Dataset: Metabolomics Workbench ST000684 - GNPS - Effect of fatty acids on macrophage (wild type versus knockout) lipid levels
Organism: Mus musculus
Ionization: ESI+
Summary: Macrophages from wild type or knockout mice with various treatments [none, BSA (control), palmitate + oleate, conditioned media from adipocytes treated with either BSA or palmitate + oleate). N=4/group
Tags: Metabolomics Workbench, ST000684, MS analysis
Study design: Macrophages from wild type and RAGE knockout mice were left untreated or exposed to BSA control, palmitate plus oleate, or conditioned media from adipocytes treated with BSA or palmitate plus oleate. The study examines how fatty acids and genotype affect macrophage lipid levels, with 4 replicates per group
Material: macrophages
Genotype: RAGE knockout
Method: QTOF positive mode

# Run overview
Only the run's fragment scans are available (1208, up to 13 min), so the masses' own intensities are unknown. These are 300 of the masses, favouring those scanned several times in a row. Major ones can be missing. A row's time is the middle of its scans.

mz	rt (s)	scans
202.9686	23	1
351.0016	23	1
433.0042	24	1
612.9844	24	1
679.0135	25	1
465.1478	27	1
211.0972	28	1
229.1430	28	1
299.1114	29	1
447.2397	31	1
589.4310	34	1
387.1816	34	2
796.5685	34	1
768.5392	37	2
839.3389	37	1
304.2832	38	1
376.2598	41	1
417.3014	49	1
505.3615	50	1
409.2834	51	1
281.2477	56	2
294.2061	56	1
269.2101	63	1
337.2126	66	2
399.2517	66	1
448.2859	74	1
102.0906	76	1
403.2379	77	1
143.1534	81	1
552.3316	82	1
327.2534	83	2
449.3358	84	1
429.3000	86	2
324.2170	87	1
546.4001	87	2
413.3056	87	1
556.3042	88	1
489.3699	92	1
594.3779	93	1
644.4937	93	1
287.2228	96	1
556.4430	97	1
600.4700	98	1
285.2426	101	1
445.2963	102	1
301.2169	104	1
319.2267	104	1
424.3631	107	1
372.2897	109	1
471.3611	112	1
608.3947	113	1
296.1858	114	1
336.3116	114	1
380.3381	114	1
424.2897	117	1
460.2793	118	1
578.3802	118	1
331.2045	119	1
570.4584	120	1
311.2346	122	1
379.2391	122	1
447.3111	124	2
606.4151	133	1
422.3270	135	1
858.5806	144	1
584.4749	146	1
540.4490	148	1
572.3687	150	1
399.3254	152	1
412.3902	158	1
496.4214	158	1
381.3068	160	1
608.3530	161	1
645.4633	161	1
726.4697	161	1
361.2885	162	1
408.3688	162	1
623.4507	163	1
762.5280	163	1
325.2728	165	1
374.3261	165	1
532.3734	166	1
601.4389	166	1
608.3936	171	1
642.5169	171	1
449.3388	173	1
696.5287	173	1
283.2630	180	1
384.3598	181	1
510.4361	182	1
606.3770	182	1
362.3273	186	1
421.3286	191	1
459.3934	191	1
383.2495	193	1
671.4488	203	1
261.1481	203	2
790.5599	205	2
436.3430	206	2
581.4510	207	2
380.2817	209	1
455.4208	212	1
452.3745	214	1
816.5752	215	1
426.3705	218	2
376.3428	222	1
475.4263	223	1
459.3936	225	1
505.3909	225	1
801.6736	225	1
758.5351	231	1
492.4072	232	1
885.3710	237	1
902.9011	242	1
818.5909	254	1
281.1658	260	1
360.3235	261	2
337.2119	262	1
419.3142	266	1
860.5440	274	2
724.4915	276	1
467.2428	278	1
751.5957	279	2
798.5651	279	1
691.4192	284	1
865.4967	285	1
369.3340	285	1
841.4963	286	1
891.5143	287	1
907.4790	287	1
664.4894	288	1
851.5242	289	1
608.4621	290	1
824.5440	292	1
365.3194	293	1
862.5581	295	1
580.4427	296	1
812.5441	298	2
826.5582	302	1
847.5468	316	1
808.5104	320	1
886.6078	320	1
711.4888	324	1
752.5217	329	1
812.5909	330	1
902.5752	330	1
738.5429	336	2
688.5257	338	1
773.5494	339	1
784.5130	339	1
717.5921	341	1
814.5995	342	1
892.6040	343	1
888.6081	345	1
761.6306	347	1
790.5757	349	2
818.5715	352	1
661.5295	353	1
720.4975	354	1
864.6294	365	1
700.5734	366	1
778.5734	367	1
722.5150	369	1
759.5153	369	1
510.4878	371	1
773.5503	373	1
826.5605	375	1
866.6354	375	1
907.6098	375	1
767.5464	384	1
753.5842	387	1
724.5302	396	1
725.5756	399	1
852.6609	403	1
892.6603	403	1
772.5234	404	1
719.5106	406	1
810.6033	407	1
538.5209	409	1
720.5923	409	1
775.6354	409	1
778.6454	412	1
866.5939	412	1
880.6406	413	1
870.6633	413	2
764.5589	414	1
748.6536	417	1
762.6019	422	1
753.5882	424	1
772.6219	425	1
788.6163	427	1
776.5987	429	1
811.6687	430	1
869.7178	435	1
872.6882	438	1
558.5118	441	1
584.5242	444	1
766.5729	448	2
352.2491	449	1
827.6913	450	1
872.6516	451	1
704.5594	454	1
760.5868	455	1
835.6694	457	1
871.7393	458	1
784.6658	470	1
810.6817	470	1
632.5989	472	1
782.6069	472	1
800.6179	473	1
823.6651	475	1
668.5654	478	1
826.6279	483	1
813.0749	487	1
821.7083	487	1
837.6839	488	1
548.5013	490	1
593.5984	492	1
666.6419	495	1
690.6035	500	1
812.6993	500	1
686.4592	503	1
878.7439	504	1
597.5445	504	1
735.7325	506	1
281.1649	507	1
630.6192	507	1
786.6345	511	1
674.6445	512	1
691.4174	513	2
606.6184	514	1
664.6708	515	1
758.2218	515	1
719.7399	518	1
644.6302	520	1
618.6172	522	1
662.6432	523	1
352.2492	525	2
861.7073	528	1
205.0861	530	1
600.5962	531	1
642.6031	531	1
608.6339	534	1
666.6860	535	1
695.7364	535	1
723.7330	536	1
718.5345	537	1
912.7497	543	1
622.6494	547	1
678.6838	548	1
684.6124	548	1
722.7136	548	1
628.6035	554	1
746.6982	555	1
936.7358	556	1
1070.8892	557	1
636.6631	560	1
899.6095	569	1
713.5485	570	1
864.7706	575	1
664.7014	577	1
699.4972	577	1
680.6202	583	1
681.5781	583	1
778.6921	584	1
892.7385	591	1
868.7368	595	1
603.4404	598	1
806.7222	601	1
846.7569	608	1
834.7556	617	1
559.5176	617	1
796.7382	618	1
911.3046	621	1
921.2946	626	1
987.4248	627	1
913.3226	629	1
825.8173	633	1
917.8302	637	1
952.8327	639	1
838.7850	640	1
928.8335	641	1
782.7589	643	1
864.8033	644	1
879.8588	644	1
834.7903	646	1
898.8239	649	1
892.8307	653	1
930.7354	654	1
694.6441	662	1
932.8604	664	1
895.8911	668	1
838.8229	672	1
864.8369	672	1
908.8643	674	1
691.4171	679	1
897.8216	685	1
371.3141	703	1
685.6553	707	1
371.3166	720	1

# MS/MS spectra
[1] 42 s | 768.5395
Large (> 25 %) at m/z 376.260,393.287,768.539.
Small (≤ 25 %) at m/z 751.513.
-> Tentatively CC(C)(C)C(=O)Nc1cc(NC(=O)C(C)(C)C)cc(NC(=O)C(C)(C)C)c1 (C21H33N3O3, [2M+NH4]+). This ion alone may not settle the call.
Peak assignments:
- 376.260 = C21H34N3O3+
- 751.513 = C42H67N6O6+ loss of NH3
- 768.539 = precursor

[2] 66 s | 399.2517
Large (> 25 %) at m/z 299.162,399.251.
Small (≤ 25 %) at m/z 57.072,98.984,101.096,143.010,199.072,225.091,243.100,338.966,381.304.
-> Neutral formula C18H39O7P ([M+H]+); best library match Tri(butoxyethyl)phosphate, SMILES CCCCOCCOP(=O)(OCCOCCCC)OCCOCCCC. The isomer CCCCOC(C)OP(=O)(OC(C)OCCCC)OC(C)OCCCC fits about as well.
Peak assignments:
- 98.984 = H4O4P+
- 101.096 = C6H13O+
- 143.010 = C2H8O5P+
- 199.072 = C6H16O5P+
- 243.100 = C8H20O6P+ loss of C10H20O
- 299.162 = C12H28O6P+ loss of C6H12O
- 399.251 = precursor

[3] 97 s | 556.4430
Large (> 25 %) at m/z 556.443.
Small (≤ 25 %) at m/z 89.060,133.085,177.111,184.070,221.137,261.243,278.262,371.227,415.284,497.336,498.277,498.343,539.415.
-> Likely Octaethylene glycol monododecyl ether, CCCCCCCCCCCCOCCOCCOCCOCCOCCOCCOCCOCCO or a close isomer (C28H58O9, [M+NH4]+).
Peak assignments:
- 89.060 = C4H9O2+
- 133.085 = C6H13O3+
- 177.111 = C8H17O4+
- 221.137 = C10H21O5+
- 261.243 = C15H33O3+
- 371.227 = C16H35O9+ loss of C12H27N
- 539.415 = C28H59O9+ loss of NH3
- 556.443 = precursor

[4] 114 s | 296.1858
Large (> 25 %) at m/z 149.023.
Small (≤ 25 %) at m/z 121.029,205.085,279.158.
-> Likely Dibutyl phthalate, CCCCOC(=O)c1ccccc1C(=O)OCCCC or a close isomer (C16H22O4, [M+NH4]+).
Candidates for C16H22O4 [M+NH4]+, with the chance of each:
- Dibutyl phthalate, CCCCOC(=O)c1ccccc1C(=O)OCCCC (0.45)
- Diisobutyl phthalate, CC(C)COC(=O)c1ccccc1C(=O)OCC(C)C (0.03)
- something else (0.52)
Peak assignments:
- 149.023 = C8H5O3+
- 279.158 = C16H23O4+ loss of NH3

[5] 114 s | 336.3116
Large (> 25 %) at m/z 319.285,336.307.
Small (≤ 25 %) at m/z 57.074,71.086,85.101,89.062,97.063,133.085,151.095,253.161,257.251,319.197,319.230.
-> Tentatively Triethylene Glycol Monododecyl Ether, CCCCCCCCCCCCOCCOCCOCCO or a related isomer (C18H38O4, [M+NH4]+).
Peak assignments:
- 71.086 = C5H11+
- 151.095 = C6H15O4+ loss of C12H27N
- 319.285 = C18H39O4+ loss of NH3
- 336.307 = precursor

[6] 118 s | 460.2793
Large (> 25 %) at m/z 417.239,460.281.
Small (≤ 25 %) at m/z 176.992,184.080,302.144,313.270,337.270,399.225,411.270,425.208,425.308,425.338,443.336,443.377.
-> Probably LPE O-16:1, C21H44NO6P, as [M+Na]+. This ion alone may not settle the call.
Peak assignments:
- 176.992 = C3H7NaO5P+
- 399.225 = C19H37NaO5P+ loss of C2H7NO
- 417.239 = C19H39NaO6P+ loss of C2H5N
- 460.281 = precursor

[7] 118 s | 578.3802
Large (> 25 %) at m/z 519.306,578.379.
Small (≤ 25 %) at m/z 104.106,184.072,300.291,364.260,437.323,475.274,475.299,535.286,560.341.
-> A weak lead: PC 21:1, C29H56NO8P, [M+H]+.
Peak assignments:
- 184.072 = C5H15NO4P+
- 364.260 = C18H39NO4P+
- 437.323 = C26H45O5+
- 519.306 = C26H48O8P+ loss of C3H9N
- 578.379 = precursor

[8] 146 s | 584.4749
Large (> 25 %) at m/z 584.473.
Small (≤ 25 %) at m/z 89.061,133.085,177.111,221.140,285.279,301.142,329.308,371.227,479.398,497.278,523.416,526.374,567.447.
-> Tentatively CCCCCCCCCCCCCCOCCOCCOCCOCCOCCOCCOCCOCCO or a related isomer (C30H62O9, [M+NH4]+).
Candidates for C30H62O9 [M+NH4]+, with the chance of each:
- CCCCCCCCCCCCCCOCCOCCOCCOCCOCCOCCOCCOCCO (0.39)
- something else (0.61)
Peak assignments:
- 89.061 = C4H9O2+
- 133.085 = C6H13O3+
- 177.111 = C8H17O4+
- 221.140 = C10H21O5+
- 285.279 = C18H37O2+
- 371.227 = C16H35O9+
- 567.447 = C30H63O9+ loss of NH3
- 584.473 = precursor

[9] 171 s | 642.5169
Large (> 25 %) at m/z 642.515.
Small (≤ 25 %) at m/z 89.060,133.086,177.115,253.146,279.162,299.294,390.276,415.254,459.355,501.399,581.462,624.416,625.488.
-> Tentatively CCCCCCCCCCCCCCCOCCOCCOCCOCCOCCOCCOCCOCCOCCO or a related isomer (C33H68O10, [M+NH4]+). Likely class: Organooxygen compounds. This scan alone may not settle the call.
Peak assignments:
- 89.060 = C4H9O2+
- 133.086 = C6H13O3+
- 299.294 = C19H39O2+
- 415.254 = C18H39O10+
- 581.462 = C31H65O9+ loss of C2H7NO
- 625.488 = C33H69O10+ loss of NH3
- 642.515 = precursor

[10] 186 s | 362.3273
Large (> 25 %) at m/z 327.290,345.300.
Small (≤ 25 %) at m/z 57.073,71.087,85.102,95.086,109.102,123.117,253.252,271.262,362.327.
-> Probably MG 17:0, C20H40O4, as [M+NH4]+.
Peak assignments:
- 253.252 = C17H33O+
- 271.262 = C17H35O2+ loss of C3H9NO2
- 327.290 = C20H39O3+ loss of H2O + NH3
- 345.300 = C20H41O4+ loss of NH3
- 362.327 = precursor

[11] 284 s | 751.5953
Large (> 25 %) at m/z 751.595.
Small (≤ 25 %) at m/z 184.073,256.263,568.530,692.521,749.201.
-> A weak lead: SM 35:0;O4, C40H83N2O8P, [M+H]+.
Peak assignments:
- 184.073 = C5H15NO4P+
- 256.263 = C16H34NO+
- 568.530 = C35H70NO4+ loss of C5H14NO4P
- 692.521 = C37H75NO8P+ loss of C3H9N
- 751.595 = precursor

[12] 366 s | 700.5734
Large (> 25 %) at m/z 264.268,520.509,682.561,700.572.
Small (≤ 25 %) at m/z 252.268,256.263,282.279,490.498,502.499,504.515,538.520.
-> Level 3: HexCer 18:1;O2/16:0 | C40H77NO8 | [M+H]+.
Peak assignments:
- 252.268 = C17H34N+
- 264.268 = C18H34N+
- 282.279 = C18H36NO+
- 490.498 = C33H64NO+
- 502.499 = C34H64NO+ loss of C6H14O7
- 504.515 = C34H66NO+ loss of C6H12O7
- 520.509 = C34H66NO2+ loss of C6H12O6
- 538.520 = C34H68NO3+ loss of C6H10O5
- 682.561 = C40H76NO7+ loss of H2O
- 700.572 = precursor

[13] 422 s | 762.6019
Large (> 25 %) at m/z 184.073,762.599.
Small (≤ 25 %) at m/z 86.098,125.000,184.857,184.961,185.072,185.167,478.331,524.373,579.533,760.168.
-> phosphatidylcholine; PC 34:0; C42H84NO8P; [M+H]+.
Peak assignments:
- 125.000 = C2H6O4P+
- 184.073 = C5H15NO4P+
- 524.373 = C26H55NO7P+
- 762.599 = precursor

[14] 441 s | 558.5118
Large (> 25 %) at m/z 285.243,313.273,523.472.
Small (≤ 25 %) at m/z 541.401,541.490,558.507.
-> Fragments are those of a diacylglycerol. Mass fits DG 14:0_16:0, C33H64O5, as [M+NH4]+. Branching and the place of the chain on the backbone are not determined.
Peak assignments:
- 285.243 = C17H33O3+
- 313.273 = C19H37O3+
- 523.472 = C33H63O4+ loss of H2O + NH3
- 558.507 = precursor

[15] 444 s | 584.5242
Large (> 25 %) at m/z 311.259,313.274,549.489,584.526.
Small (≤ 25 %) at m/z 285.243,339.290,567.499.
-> Lipid: DG 32:1 (C35H66O5, [M+NH4]+). Only the total of carbons and double bonds is known.
Peak assignments:
- 285.243 = C17H33O3+
- 311.259 = C19H35O3+
- 313.274 = C19H37O3+
- 339.290 = C21H39O3+
- 549.489 = C35H65O4+ loss of H2O + NH3
- 567.499 = C35H67O5+ loss of NH3
- 584.526 = precursor

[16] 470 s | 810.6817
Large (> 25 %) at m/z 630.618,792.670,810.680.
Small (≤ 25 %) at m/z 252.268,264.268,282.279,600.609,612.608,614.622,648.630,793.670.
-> A weak lead: HexCer 42:2;O2, C48H91NO8, [M+H]+.
Peak assignments:
- 264.268 = C18H34N+
- 612.608 = C42H78NO+ loss of C6H14O7
- 614.622 = C42H80NO+ loss of C6H12O7
- 630.618 = C42H80NO2+ loss of C6H12O6
- 648.630 = C42H82NO3+ loss of C6H10O5
- 792.670 = C48H90NO7+ loss of H2O
- 810.680 = precursor

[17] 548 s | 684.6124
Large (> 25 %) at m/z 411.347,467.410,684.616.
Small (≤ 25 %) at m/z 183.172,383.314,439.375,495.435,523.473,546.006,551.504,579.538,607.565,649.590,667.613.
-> Level 3: TG 38:0 | C41H78O6 | [M+NH4]+. Only the total of carbons and double bonds is known.
Peak assignments:
- 383.314 = C23H43O4+
- 411.347 = C25H47O4+
- 439.375 = C27H51O4+
- 467.410 = C29H55O4+
- 523.473 = C33H63O4+ loss of C8H19NO2
- 551.504 = C35H67O4+ loss of C6H15NO2
- 607.565 = C39H75O4+ loss of C2H7NO2
- 684.616 = precursor

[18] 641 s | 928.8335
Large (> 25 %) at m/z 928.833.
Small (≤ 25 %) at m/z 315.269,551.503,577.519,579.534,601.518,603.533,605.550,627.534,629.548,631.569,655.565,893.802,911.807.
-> Level 3: TG 56:4 | C59H106O6 | [M+NH4]+.
Peak assignments:
- 315.269 = C22H35O+
- 551.503 = C35H67O4+
- 577.519 = C37H69O4+
- 579.534 = C37H71O4+
- 601.518 = C39H69O4+
- 603.533 = C39H71O4+
- 605.550 = C39H73O4+
- 627.534 = C41H71O4+
- 629.548 = C41H73O4+
- 631.569 = C41H75O4+
- 655.565 = C43H75O4+
- 893.802 = C59H105O5+ loss of H2O + NH3
- 911.807 = C59H107O6+ loss of NH3
- 928.833 = precursor

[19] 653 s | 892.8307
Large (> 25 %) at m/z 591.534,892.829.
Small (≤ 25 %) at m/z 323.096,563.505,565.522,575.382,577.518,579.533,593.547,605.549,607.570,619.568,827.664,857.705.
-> Lipid: TG 53:1 (C56H106O6, [M+NH4]+).
Peak assignments:
- 563.505 = C36H67O4+
- 565.522 = C36H69O4+
- 577.518 = C37H69O4+
- 579.533 = C37H71O4+
- 591.534 = C38H71O4+
- 593.547 = C38H73O4+
- 605.549 = C39H73O4+
- 607.570 = C39H75O4+
- 619.568 = C40H75O4+
- 892.829 = precursor

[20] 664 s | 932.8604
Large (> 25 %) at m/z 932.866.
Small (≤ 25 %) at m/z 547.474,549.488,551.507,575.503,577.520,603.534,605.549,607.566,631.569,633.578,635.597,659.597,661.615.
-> Level 3: TG 56:2 | C59H110O6 | [M+NH4]+.
Peak assignments:
- 547.474 = C35H63O4+
- 549.488 = C35H65O4+
- 551.507 = C35H67O4+
- 575.503 = C37H67O4+
- 577.520 = C37H69O4+
- 603.534 = C39H71O4+
- 605.549 = C39H73O4+
- 607.566 = C39H75O4+
- 631.569 = C41H75O4+
- 633.578 = C41H77O4+
- 635.597 = C41H79O4+
- 659.597 = C43H79O4+
- 661.615 = C43H81O4+
- 932.866 = precursor

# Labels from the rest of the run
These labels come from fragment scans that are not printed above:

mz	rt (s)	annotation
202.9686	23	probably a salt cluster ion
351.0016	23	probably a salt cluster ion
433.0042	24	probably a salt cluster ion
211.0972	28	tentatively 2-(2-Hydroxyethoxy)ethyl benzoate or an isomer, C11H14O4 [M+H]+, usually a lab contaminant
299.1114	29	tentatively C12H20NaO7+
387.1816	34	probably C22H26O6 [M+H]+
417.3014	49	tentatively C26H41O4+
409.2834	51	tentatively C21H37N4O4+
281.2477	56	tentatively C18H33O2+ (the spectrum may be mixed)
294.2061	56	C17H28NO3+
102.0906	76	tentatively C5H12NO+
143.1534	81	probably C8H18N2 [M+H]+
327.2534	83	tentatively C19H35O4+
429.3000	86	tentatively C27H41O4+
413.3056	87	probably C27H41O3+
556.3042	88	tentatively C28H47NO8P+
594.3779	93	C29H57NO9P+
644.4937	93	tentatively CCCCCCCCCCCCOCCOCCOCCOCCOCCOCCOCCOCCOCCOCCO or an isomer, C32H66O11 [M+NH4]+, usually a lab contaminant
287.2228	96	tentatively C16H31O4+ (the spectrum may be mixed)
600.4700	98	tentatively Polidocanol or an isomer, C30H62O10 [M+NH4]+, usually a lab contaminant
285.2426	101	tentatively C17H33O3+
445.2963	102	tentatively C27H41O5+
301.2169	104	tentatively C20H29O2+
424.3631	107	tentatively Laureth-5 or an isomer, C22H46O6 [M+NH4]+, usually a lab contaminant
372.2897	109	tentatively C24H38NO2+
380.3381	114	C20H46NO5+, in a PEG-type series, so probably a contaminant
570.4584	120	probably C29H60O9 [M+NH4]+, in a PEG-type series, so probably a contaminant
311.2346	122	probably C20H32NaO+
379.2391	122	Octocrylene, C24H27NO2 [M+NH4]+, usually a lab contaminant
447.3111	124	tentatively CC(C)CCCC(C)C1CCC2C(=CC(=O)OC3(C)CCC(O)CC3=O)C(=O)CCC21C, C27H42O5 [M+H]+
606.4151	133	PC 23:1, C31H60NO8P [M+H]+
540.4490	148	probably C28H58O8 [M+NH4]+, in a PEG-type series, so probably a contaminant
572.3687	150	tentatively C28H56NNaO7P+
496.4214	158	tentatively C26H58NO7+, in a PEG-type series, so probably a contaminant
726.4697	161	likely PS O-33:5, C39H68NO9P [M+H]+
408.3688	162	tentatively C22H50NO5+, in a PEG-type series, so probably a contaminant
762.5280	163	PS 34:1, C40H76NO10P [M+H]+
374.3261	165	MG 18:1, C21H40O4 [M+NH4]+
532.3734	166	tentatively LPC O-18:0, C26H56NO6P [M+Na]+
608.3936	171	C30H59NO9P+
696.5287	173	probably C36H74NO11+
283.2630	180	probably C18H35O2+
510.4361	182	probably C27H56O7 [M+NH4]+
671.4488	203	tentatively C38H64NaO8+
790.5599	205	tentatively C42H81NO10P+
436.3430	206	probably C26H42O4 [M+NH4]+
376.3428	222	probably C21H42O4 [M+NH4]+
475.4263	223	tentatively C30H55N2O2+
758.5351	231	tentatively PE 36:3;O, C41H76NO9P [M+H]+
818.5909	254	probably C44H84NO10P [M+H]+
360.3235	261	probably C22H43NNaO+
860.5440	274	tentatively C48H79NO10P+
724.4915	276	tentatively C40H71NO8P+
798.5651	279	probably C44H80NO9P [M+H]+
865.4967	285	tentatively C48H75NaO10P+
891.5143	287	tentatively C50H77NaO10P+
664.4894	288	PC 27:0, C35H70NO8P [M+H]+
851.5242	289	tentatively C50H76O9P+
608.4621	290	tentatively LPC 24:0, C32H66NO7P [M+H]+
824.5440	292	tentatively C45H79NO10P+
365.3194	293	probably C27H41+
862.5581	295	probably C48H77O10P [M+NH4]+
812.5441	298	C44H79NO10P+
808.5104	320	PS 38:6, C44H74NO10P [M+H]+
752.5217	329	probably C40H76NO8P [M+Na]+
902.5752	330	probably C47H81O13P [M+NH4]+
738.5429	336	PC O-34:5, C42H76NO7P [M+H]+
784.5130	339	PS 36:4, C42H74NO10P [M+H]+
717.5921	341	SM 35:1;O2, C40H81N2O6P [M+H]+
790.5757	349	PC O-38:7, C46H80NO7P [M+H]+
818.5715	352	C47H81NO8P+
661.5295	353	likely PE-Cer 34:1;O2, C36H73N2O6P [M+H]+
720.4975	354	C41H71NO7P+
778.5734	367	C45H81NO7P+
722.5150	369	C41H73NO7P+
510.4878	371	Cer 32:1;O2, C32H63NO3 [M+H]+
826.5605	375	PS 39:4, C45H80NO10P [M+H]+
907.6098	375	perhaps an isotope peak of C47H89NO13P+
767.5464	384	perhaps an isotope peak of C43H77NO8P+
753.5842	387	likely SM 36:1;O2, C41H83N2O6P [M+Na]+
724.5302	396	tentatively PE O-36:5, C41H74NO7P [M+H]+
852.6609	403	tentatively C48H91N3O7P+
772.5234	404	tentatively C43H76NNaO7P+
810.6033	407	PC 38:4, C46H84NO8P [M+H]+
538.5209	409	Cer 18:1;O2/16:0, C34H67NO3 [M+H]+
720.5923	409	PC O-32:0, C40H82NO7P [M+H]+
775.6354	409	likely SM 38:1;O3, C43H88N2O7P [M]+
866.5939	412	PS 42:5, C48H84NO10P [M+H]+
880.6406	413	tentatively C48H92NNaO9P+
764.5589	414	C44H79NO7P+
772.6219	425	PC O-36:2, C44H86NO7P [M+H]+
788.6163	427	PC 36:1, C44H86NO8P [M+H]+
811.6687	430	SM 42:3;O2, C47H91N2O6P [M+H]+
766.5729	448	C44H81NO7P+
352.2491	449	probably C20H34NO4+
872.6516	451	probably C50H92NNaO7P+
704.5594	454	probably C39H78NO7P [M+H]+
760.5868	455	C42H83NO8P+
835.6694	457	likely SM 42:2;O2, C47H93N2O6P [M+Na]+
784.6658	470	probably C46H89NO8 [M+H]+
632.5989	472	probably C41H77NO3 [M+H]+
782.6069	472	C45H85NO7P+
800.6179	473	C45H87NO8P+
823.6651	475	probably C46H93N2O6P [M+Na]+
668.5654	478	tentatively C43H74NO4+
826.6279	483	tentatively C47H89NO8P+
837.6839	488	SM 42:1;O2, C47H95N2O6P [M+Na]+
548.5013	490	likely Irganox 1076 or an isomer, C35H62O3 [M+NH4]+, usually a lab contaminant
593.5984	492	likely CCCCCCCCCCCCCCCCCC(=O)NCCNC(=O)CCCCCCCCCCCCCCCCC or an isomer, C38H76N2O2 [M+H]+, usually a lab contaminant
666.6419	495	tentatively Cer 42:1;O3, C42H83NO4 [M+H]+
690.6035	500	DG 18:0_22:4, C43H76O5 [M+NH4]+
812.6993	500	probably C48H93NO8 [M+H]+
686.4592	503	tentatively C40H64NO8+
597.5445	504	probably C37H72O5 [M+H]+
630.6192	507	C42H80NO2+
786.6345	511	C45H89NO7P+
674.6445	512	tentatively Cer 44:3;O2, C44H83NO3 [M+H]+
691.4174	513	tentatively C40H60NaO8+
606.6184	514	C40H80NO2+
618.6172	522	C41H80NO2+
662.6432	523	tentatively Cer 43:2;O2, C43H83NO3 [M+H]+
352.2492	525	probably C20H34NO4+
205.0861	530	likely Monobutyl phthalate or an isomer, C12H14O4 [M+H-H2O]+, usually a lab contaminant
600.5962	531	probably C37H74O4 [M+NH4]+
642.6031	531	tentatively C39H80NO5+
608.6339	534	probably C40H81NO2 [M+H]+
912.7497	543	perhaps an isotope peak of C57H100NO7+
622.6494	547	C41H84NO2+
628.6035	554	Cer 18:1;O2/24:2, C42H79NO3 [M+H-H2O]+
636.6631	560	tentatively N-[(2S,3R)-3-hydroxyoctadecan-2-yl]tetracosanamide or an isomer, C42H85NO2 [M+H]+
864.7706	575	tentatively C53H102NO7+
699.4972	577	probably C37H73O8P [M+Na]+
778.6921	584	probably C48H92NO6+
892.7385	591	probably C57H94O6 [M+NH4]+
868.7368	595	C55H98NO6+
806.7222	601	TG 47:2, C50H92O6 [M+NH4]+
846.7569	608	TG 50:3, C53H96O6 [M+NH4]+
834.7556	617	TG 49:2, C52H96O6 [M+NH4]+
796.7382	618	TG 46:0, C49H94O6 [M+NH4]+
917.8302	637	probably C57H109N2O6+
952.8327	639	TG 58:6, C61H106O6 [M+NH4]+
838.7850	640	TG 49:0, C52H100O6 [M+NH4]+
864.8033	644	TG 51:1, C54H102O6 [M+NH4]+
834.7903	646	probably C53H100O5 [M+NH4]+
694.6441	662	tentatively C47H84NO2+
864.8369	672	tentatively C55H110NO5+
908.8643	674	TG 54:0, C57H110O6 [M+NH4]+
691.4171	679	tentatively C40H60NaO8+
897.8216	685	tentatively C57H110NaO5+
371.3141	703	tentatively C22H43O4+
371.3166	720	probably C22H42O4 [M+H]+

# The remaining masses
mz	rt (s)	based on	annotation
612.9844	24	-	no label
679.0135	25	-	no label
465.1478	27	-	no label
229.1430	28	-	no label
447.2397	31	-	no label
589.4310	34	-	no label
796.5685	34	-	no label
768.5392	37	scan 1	tentatively CC(C)(C)C(=O)Nc1cc(NC(=O)C(C)(C)C)cc(NC(=O)C(C)(C)C)c1, C21H33N3O3 [2M+NH4]+, usually a lab contaminant
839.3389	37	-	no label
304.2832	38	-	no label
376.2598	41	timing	probably [M+H]+ of the molecule that gives 768.5392 (C21H33N3O3), usually a lab contaminant
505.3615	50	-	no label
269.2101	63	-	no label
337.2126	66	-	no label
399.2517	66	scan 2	putatively Tri(butoxyethyl)phosphate or an isomer, C18H39O7P [M+H]+, usually a lab contaminant
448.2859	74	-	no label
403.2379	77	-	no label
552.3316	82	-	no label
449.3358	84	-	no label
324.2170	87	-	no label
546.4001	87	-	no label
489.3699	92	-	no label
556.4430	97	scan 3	likely Octaethylene glycol monododecyl ether or an isomer, C28H58O9 [M+NH4]+, usually a lab contaminant
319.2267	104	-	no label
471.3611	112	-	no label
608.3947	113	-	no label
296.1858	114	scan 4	likely Dibutyl phthalate or an isomer, C16H22O4 [M+NH4]+, usually a lab contaminant
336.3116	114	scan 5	tentatively Triethylene Glycol Monododecyl Ether or an isomer, C18H38O4 [M+NH4]+, usually a lab contaminant
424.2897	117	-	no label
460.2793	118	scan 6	likely LPE O-16:1, C21H44NO6P [M+Na]+
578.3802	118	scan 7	tentatively PC 21:1, C29H56NO8P [M+H]+
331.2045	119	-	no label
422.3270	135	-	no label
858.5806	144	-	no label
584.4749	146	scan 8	tentatively CCCCCCCCCCCCCCOCCOCCOCCOCCOCCOCCOCCOCCO or an isomer, C30H62O9 [M+NH4]+, usually a lab contaminant
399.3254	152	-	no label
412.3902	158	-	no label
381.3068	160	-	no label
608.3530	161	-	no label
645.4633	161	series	probably a PEG-type polymer or detergent, in a series with steps of C2H4O
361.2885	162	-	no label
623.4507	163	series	probably a PEG-type polymer or detergent, in a series with steps of C2H4O
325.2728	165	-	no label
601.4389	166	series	probably a PEG-type polymer or detergent, in a series with steps of C2H4O
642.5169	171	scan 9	tentatively CCCCCCCCCCCCCCCOCCOCCOCCOCCOCCOCCOCCOCCOCCO or an isomer, C33H68O10 [M+NH4]+, usually a lab contaminant
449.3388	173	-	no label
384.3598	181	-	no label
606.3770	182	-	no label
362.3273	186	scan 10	likely MG 17:0, C20H40O4 [M+NH4]+
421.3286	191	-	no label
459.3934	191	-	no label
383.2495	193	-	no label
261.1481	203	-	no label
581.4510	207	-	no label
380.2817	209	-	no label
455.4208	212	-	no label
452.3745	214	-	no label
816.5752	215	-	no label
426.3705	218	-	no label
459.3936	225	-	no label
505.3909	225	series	probably a PEG-type polymer or detergent, in a series with steps of C2H4O
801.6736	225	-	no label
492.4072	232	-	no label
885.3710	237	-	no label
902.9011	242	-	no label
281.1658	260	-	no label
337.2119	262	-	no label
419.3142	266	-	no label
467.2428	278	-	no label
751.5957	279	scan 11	tentatively SM 35:0;O4, C40H83N2O8P [M+H]+
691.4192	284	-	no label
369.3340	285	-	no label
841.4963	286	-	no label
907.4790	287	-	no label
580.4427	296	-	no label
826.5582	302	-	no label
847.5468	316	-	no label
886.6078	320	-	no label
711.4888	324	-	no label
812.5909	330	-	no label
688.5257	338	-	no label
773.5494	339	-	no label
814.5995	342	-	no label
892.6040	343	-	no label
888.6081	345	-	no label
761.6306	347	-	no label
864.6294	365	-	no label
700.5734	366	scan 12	HexCer 18:1;O2/16:0, C40H77NO8 [M+H]+
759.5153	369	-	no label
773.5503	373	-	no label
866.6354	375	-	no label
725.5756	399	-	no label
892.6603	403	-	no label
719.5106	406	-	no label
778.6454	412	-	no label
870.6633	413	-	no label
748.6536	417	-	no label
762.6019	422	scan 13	PC 34:0, C42H84NO8P [M+H]+
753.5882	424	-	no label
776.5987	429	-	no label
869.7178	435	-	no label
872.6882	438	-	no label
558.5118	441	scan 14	DG 14:0_16:0, C33H64O5 [M+NH4]+
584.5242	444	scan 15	DG 32:1, C35H66O5 [M+NH4]+
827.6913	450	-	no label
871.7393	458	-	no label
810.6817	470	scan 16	tentatively HexCer 42:2;O2, C48H91NO8 [M+H]+
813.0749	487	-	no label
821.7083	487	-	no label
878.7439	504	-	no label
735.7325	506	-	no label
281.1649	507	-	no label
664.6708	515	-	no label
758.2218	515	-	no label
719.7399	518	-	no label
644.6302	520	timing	probably [M+H-H2O]+ of the molecule that gives 662.6432 (tentatively Cer 43:2;O2)
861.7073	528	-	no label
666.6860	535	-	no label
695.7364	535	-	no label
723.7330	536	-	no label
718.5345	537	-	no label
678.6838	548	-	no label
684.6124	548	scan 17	TG 38:0, C41H78O6 [M+NH4]+
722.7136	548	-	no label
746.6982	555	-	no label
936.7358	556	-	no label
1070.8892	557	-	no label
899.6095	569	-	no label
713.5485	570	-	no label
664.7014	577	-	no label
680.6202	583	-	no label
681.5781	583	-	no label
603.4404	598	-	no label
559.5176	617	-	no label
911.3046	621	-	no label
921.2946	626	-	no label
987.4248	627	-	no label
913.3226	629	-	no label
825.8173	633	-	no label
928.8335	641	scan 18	TG 56:4, C59H106O6 [M+NH4]+
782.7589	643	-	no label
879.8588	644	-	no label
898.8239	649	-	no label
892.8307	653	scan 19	TG 53:1, C56H106O6 [M+NH4]+
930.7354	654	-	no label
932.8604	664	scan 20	TG 56:2, C59H110O6 [M+NH4]+
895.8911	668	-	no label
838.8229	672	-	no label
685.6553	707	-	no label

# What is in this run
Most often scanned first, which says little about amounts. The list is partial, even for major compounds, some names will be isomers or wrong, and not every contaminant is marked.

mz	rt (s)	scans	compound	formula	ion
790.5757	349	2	PC O-38:7	C46H80NO7P	[M+H]+
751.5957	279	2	tentatively SM 35:0;O4	C40H83N2O8P	[M+H]+
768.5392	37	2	tentatively CC(C)(C)C(=O)Nc1cc(NC(=O)C(C)(C)C)cc(NC(=O)C(C)(C)C)c1, usually a lab contaminant	C21H33N3O3	[2M+NH4]+
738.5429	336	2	PC O-34:5	C42H76NO7P	[M+H]+
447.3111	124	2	tentatively CC(C)CCCC(C)C1CCC2C(=CC(=O)OC3(C)CCC(O)CC3=O)C(=O)CCC21C	C27H42O5	[M+H]+
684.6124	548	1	TG 38:0	C41H78O6	[M+NH4]+
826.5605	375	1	PS 39:4	C45H80NO10P	[M+H]+
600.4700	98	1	tentatively Polidocanol or an isomer, usually a lab contaminant	C30H62O10	[M+NH4]+
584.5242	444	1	DG 32:1	C35H66O5	[M+NH4]+
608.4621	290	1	tentatively LPC 24:0	C32H66NO7P	[M+H]+
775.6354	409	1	likely SM 38:1;O3	C43H88N2O7P	[M]+
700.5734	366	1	HexCer 18:1;O2/16:0	C40H77NO8	[M+H]+
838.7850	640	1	TG 49:0	C52H100O6	[M+NH4]+
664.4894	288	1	PC 27:0	C35H70NO8P	[M+H]+
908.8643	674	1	TG 54:0	C57H110O6	[M+NH4]+
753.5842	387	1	likely SM 36:1;O2	C41H83N2O6P	[M+Na]+
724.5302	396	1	tentatively PE O-36:5	C41H74NO7P	[M+H]+
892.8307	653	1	TG 53:1	C56H106O6	[M+NH4]+
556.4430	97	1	likely Octaethylene glycol monododecyl ether or an isomer, usually a lab contaminant	C28H58O9	[M+NH4]+
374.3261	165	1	MG 18:1	C21H40O4	[M+NH4]+
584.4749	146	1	tentatively CCCCCCCCCCCCCCOCCOCCOCCOCCOCCOCCOCCOCCO or an isomer, usually a lab contaminant	C30H62O9	[M+NH4]+
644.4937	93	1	tentatively CCCCCCCCCCCCOCCOCCOCCOCCOCCOCCOCCOCCOCCOCCO or an isomer, usually a lab contaminant	C32H66O11	[M+NH4]+
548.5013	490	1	likely Irganox 1076 or an isomer, usually a lab contaminant	C35H62O3	[M+NH4]+
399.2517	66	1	putatively Tri(butoxyethyl)phosphate or an isomer, usually a lab contaminant	C18H39O7P	[M+H]+
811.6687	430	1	SM 42:3;O2	C47H91N2O6P	[M+H]+
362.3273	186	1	likely MG 17:0	C20H40O4	[M+NH4]+
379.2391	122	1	Octocrylene, usually a lab contaminant	C24H27NO2	[M+NH4]+
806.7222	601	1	TG 47:2	C50H92O6	[M+NH4]+
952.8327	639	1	TG 58:6	C61H106O6	[M+NH4]+
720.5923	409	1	PC O-32:0	C40H82NO7P	[M+H]+
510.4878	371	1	Cer 32:1;O2	C32H63NO3	[M+H]+
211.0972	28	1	tentatively 2-(2-Hydroxyethoxy)ethyl benzoate or an isomer, usually a lab contaminant	C11H14O4	[M+H]+
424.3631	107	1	tentatively Laureth-5 or an isomer, usually a lab contaminant	C22H46O6	[M+NH4]+
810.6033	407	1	PC 38:4	C46H84NO8P	[M+H]+
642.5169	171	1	tentatively CCCCCCCCCCCCCCCOCCOCCOCCOCCOCCOCCOCCOCCOCCO or an isomer, usually a lab contaminant	C33H68O10	[M+NH4]+
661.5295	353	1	likely PE-Cer 34:1;O2	C36H73N2O6P	[M+H]+
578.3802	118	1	tentatively PC 21:1	C29H56NO8P	[M+H]+
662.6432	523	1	tentatively Cer 43:2;O2	C43H83NO3	[M+H]+
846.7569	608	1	TG 50:3	C53H96O6	[M+NH4]+
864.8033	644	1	TG 51:1	C54H102O6	[M+NH4]+
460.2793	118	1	likely LPE O-16:1	C21H44NO6P	[M+Na]+
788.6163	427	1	PC 36:1	C44H86NO8P	[M+H]+
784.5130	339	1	PS 36:4	C42H74NO10P	[M+H]+
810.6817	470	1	tentatively HexCer 42:2;O2	C48H91NO8	[M+H]+
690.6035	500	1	DG 18:0_22:4	C43H76O5	[M+NH4]+
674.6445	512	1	tentatively Cer 44:3;O2	C44H83NO3	[M+H]+
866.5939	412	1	PS 42:5	C48H84NO10P	[M+H]+
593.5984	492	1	likely CCCCCCCCCCCCCCCCCC(=O)NCCNC(=O)CCCCCCCCCCCCCCCCC or an isomer, usually a lab contaminant	C38H76N2O2	[M+H]+
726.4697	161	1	likely PS O-33:5	C39H68NO9P	[M+H]+
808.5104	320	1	PS 38:6	C44H74NO10P	[M+H]+
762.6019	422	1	PC 34:0	C42H84NO8P	[M+H]+
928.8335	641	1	TG 56:4	C59H106O6	[M+NH4]+
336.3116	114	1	tentatively Triethylene Glycol Monododecyl Ether or an isomer, usually a lab contaminant	C18H38O4	[M+NH4]+
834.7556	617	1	TG 49:2	C52H96O6	[M+NH4]+
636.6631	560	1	tentatively N-[(2S,3R)-3-hydroxyoctadecan-2-yl]tetracosanamide or an isomer	C42H85NO2	[M+H]+
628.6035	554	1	Cer 18:1;O2/24:2	C42H79NO3	[M+H-H2O]+
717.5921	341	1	SM 35:1;O2	C40H81N2O6P	[M+H]+
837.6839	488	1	SM 42:1;O2	C47H95N2O6P	[M+Na]+
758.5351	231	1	tentatively PE 36:3;O	C41H76NO9P	[M+H]+
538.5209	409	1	Cer 18:1;O2/16:0	C34H67NO3	[M+H]+
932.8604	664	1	TG 56:2	C59H110O6	[M+NH4]+
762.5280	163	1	PS 34:1	C40H76NO10P	[M+H]+
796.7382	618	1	TG 46:0	C49H94O6	[M+NH4]+
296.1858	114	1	likely Dibutyl phthalate or an isomer, usually a lab contaminant	C16H22O4	[M+NH4]+
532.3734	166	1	tentatively LPC O-18:0	C26H56NO6P	[M+Na]+
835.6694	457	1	likely SM 42:2;O2	C47H93N2O6P	[M+Na]+
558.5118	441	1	DG 14:0_16:0	C33H64O5	[M+NH4]+
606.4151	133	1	PC 23:1	C31H60NO8P	[M+H]+
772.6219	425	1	PC O-36:2	C44H86NO7P	[M+H]+
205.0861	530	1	likely Monobutyl phthalate or an isomer, usually a lab contaminant	C12H14O4	[M+H-H2O]+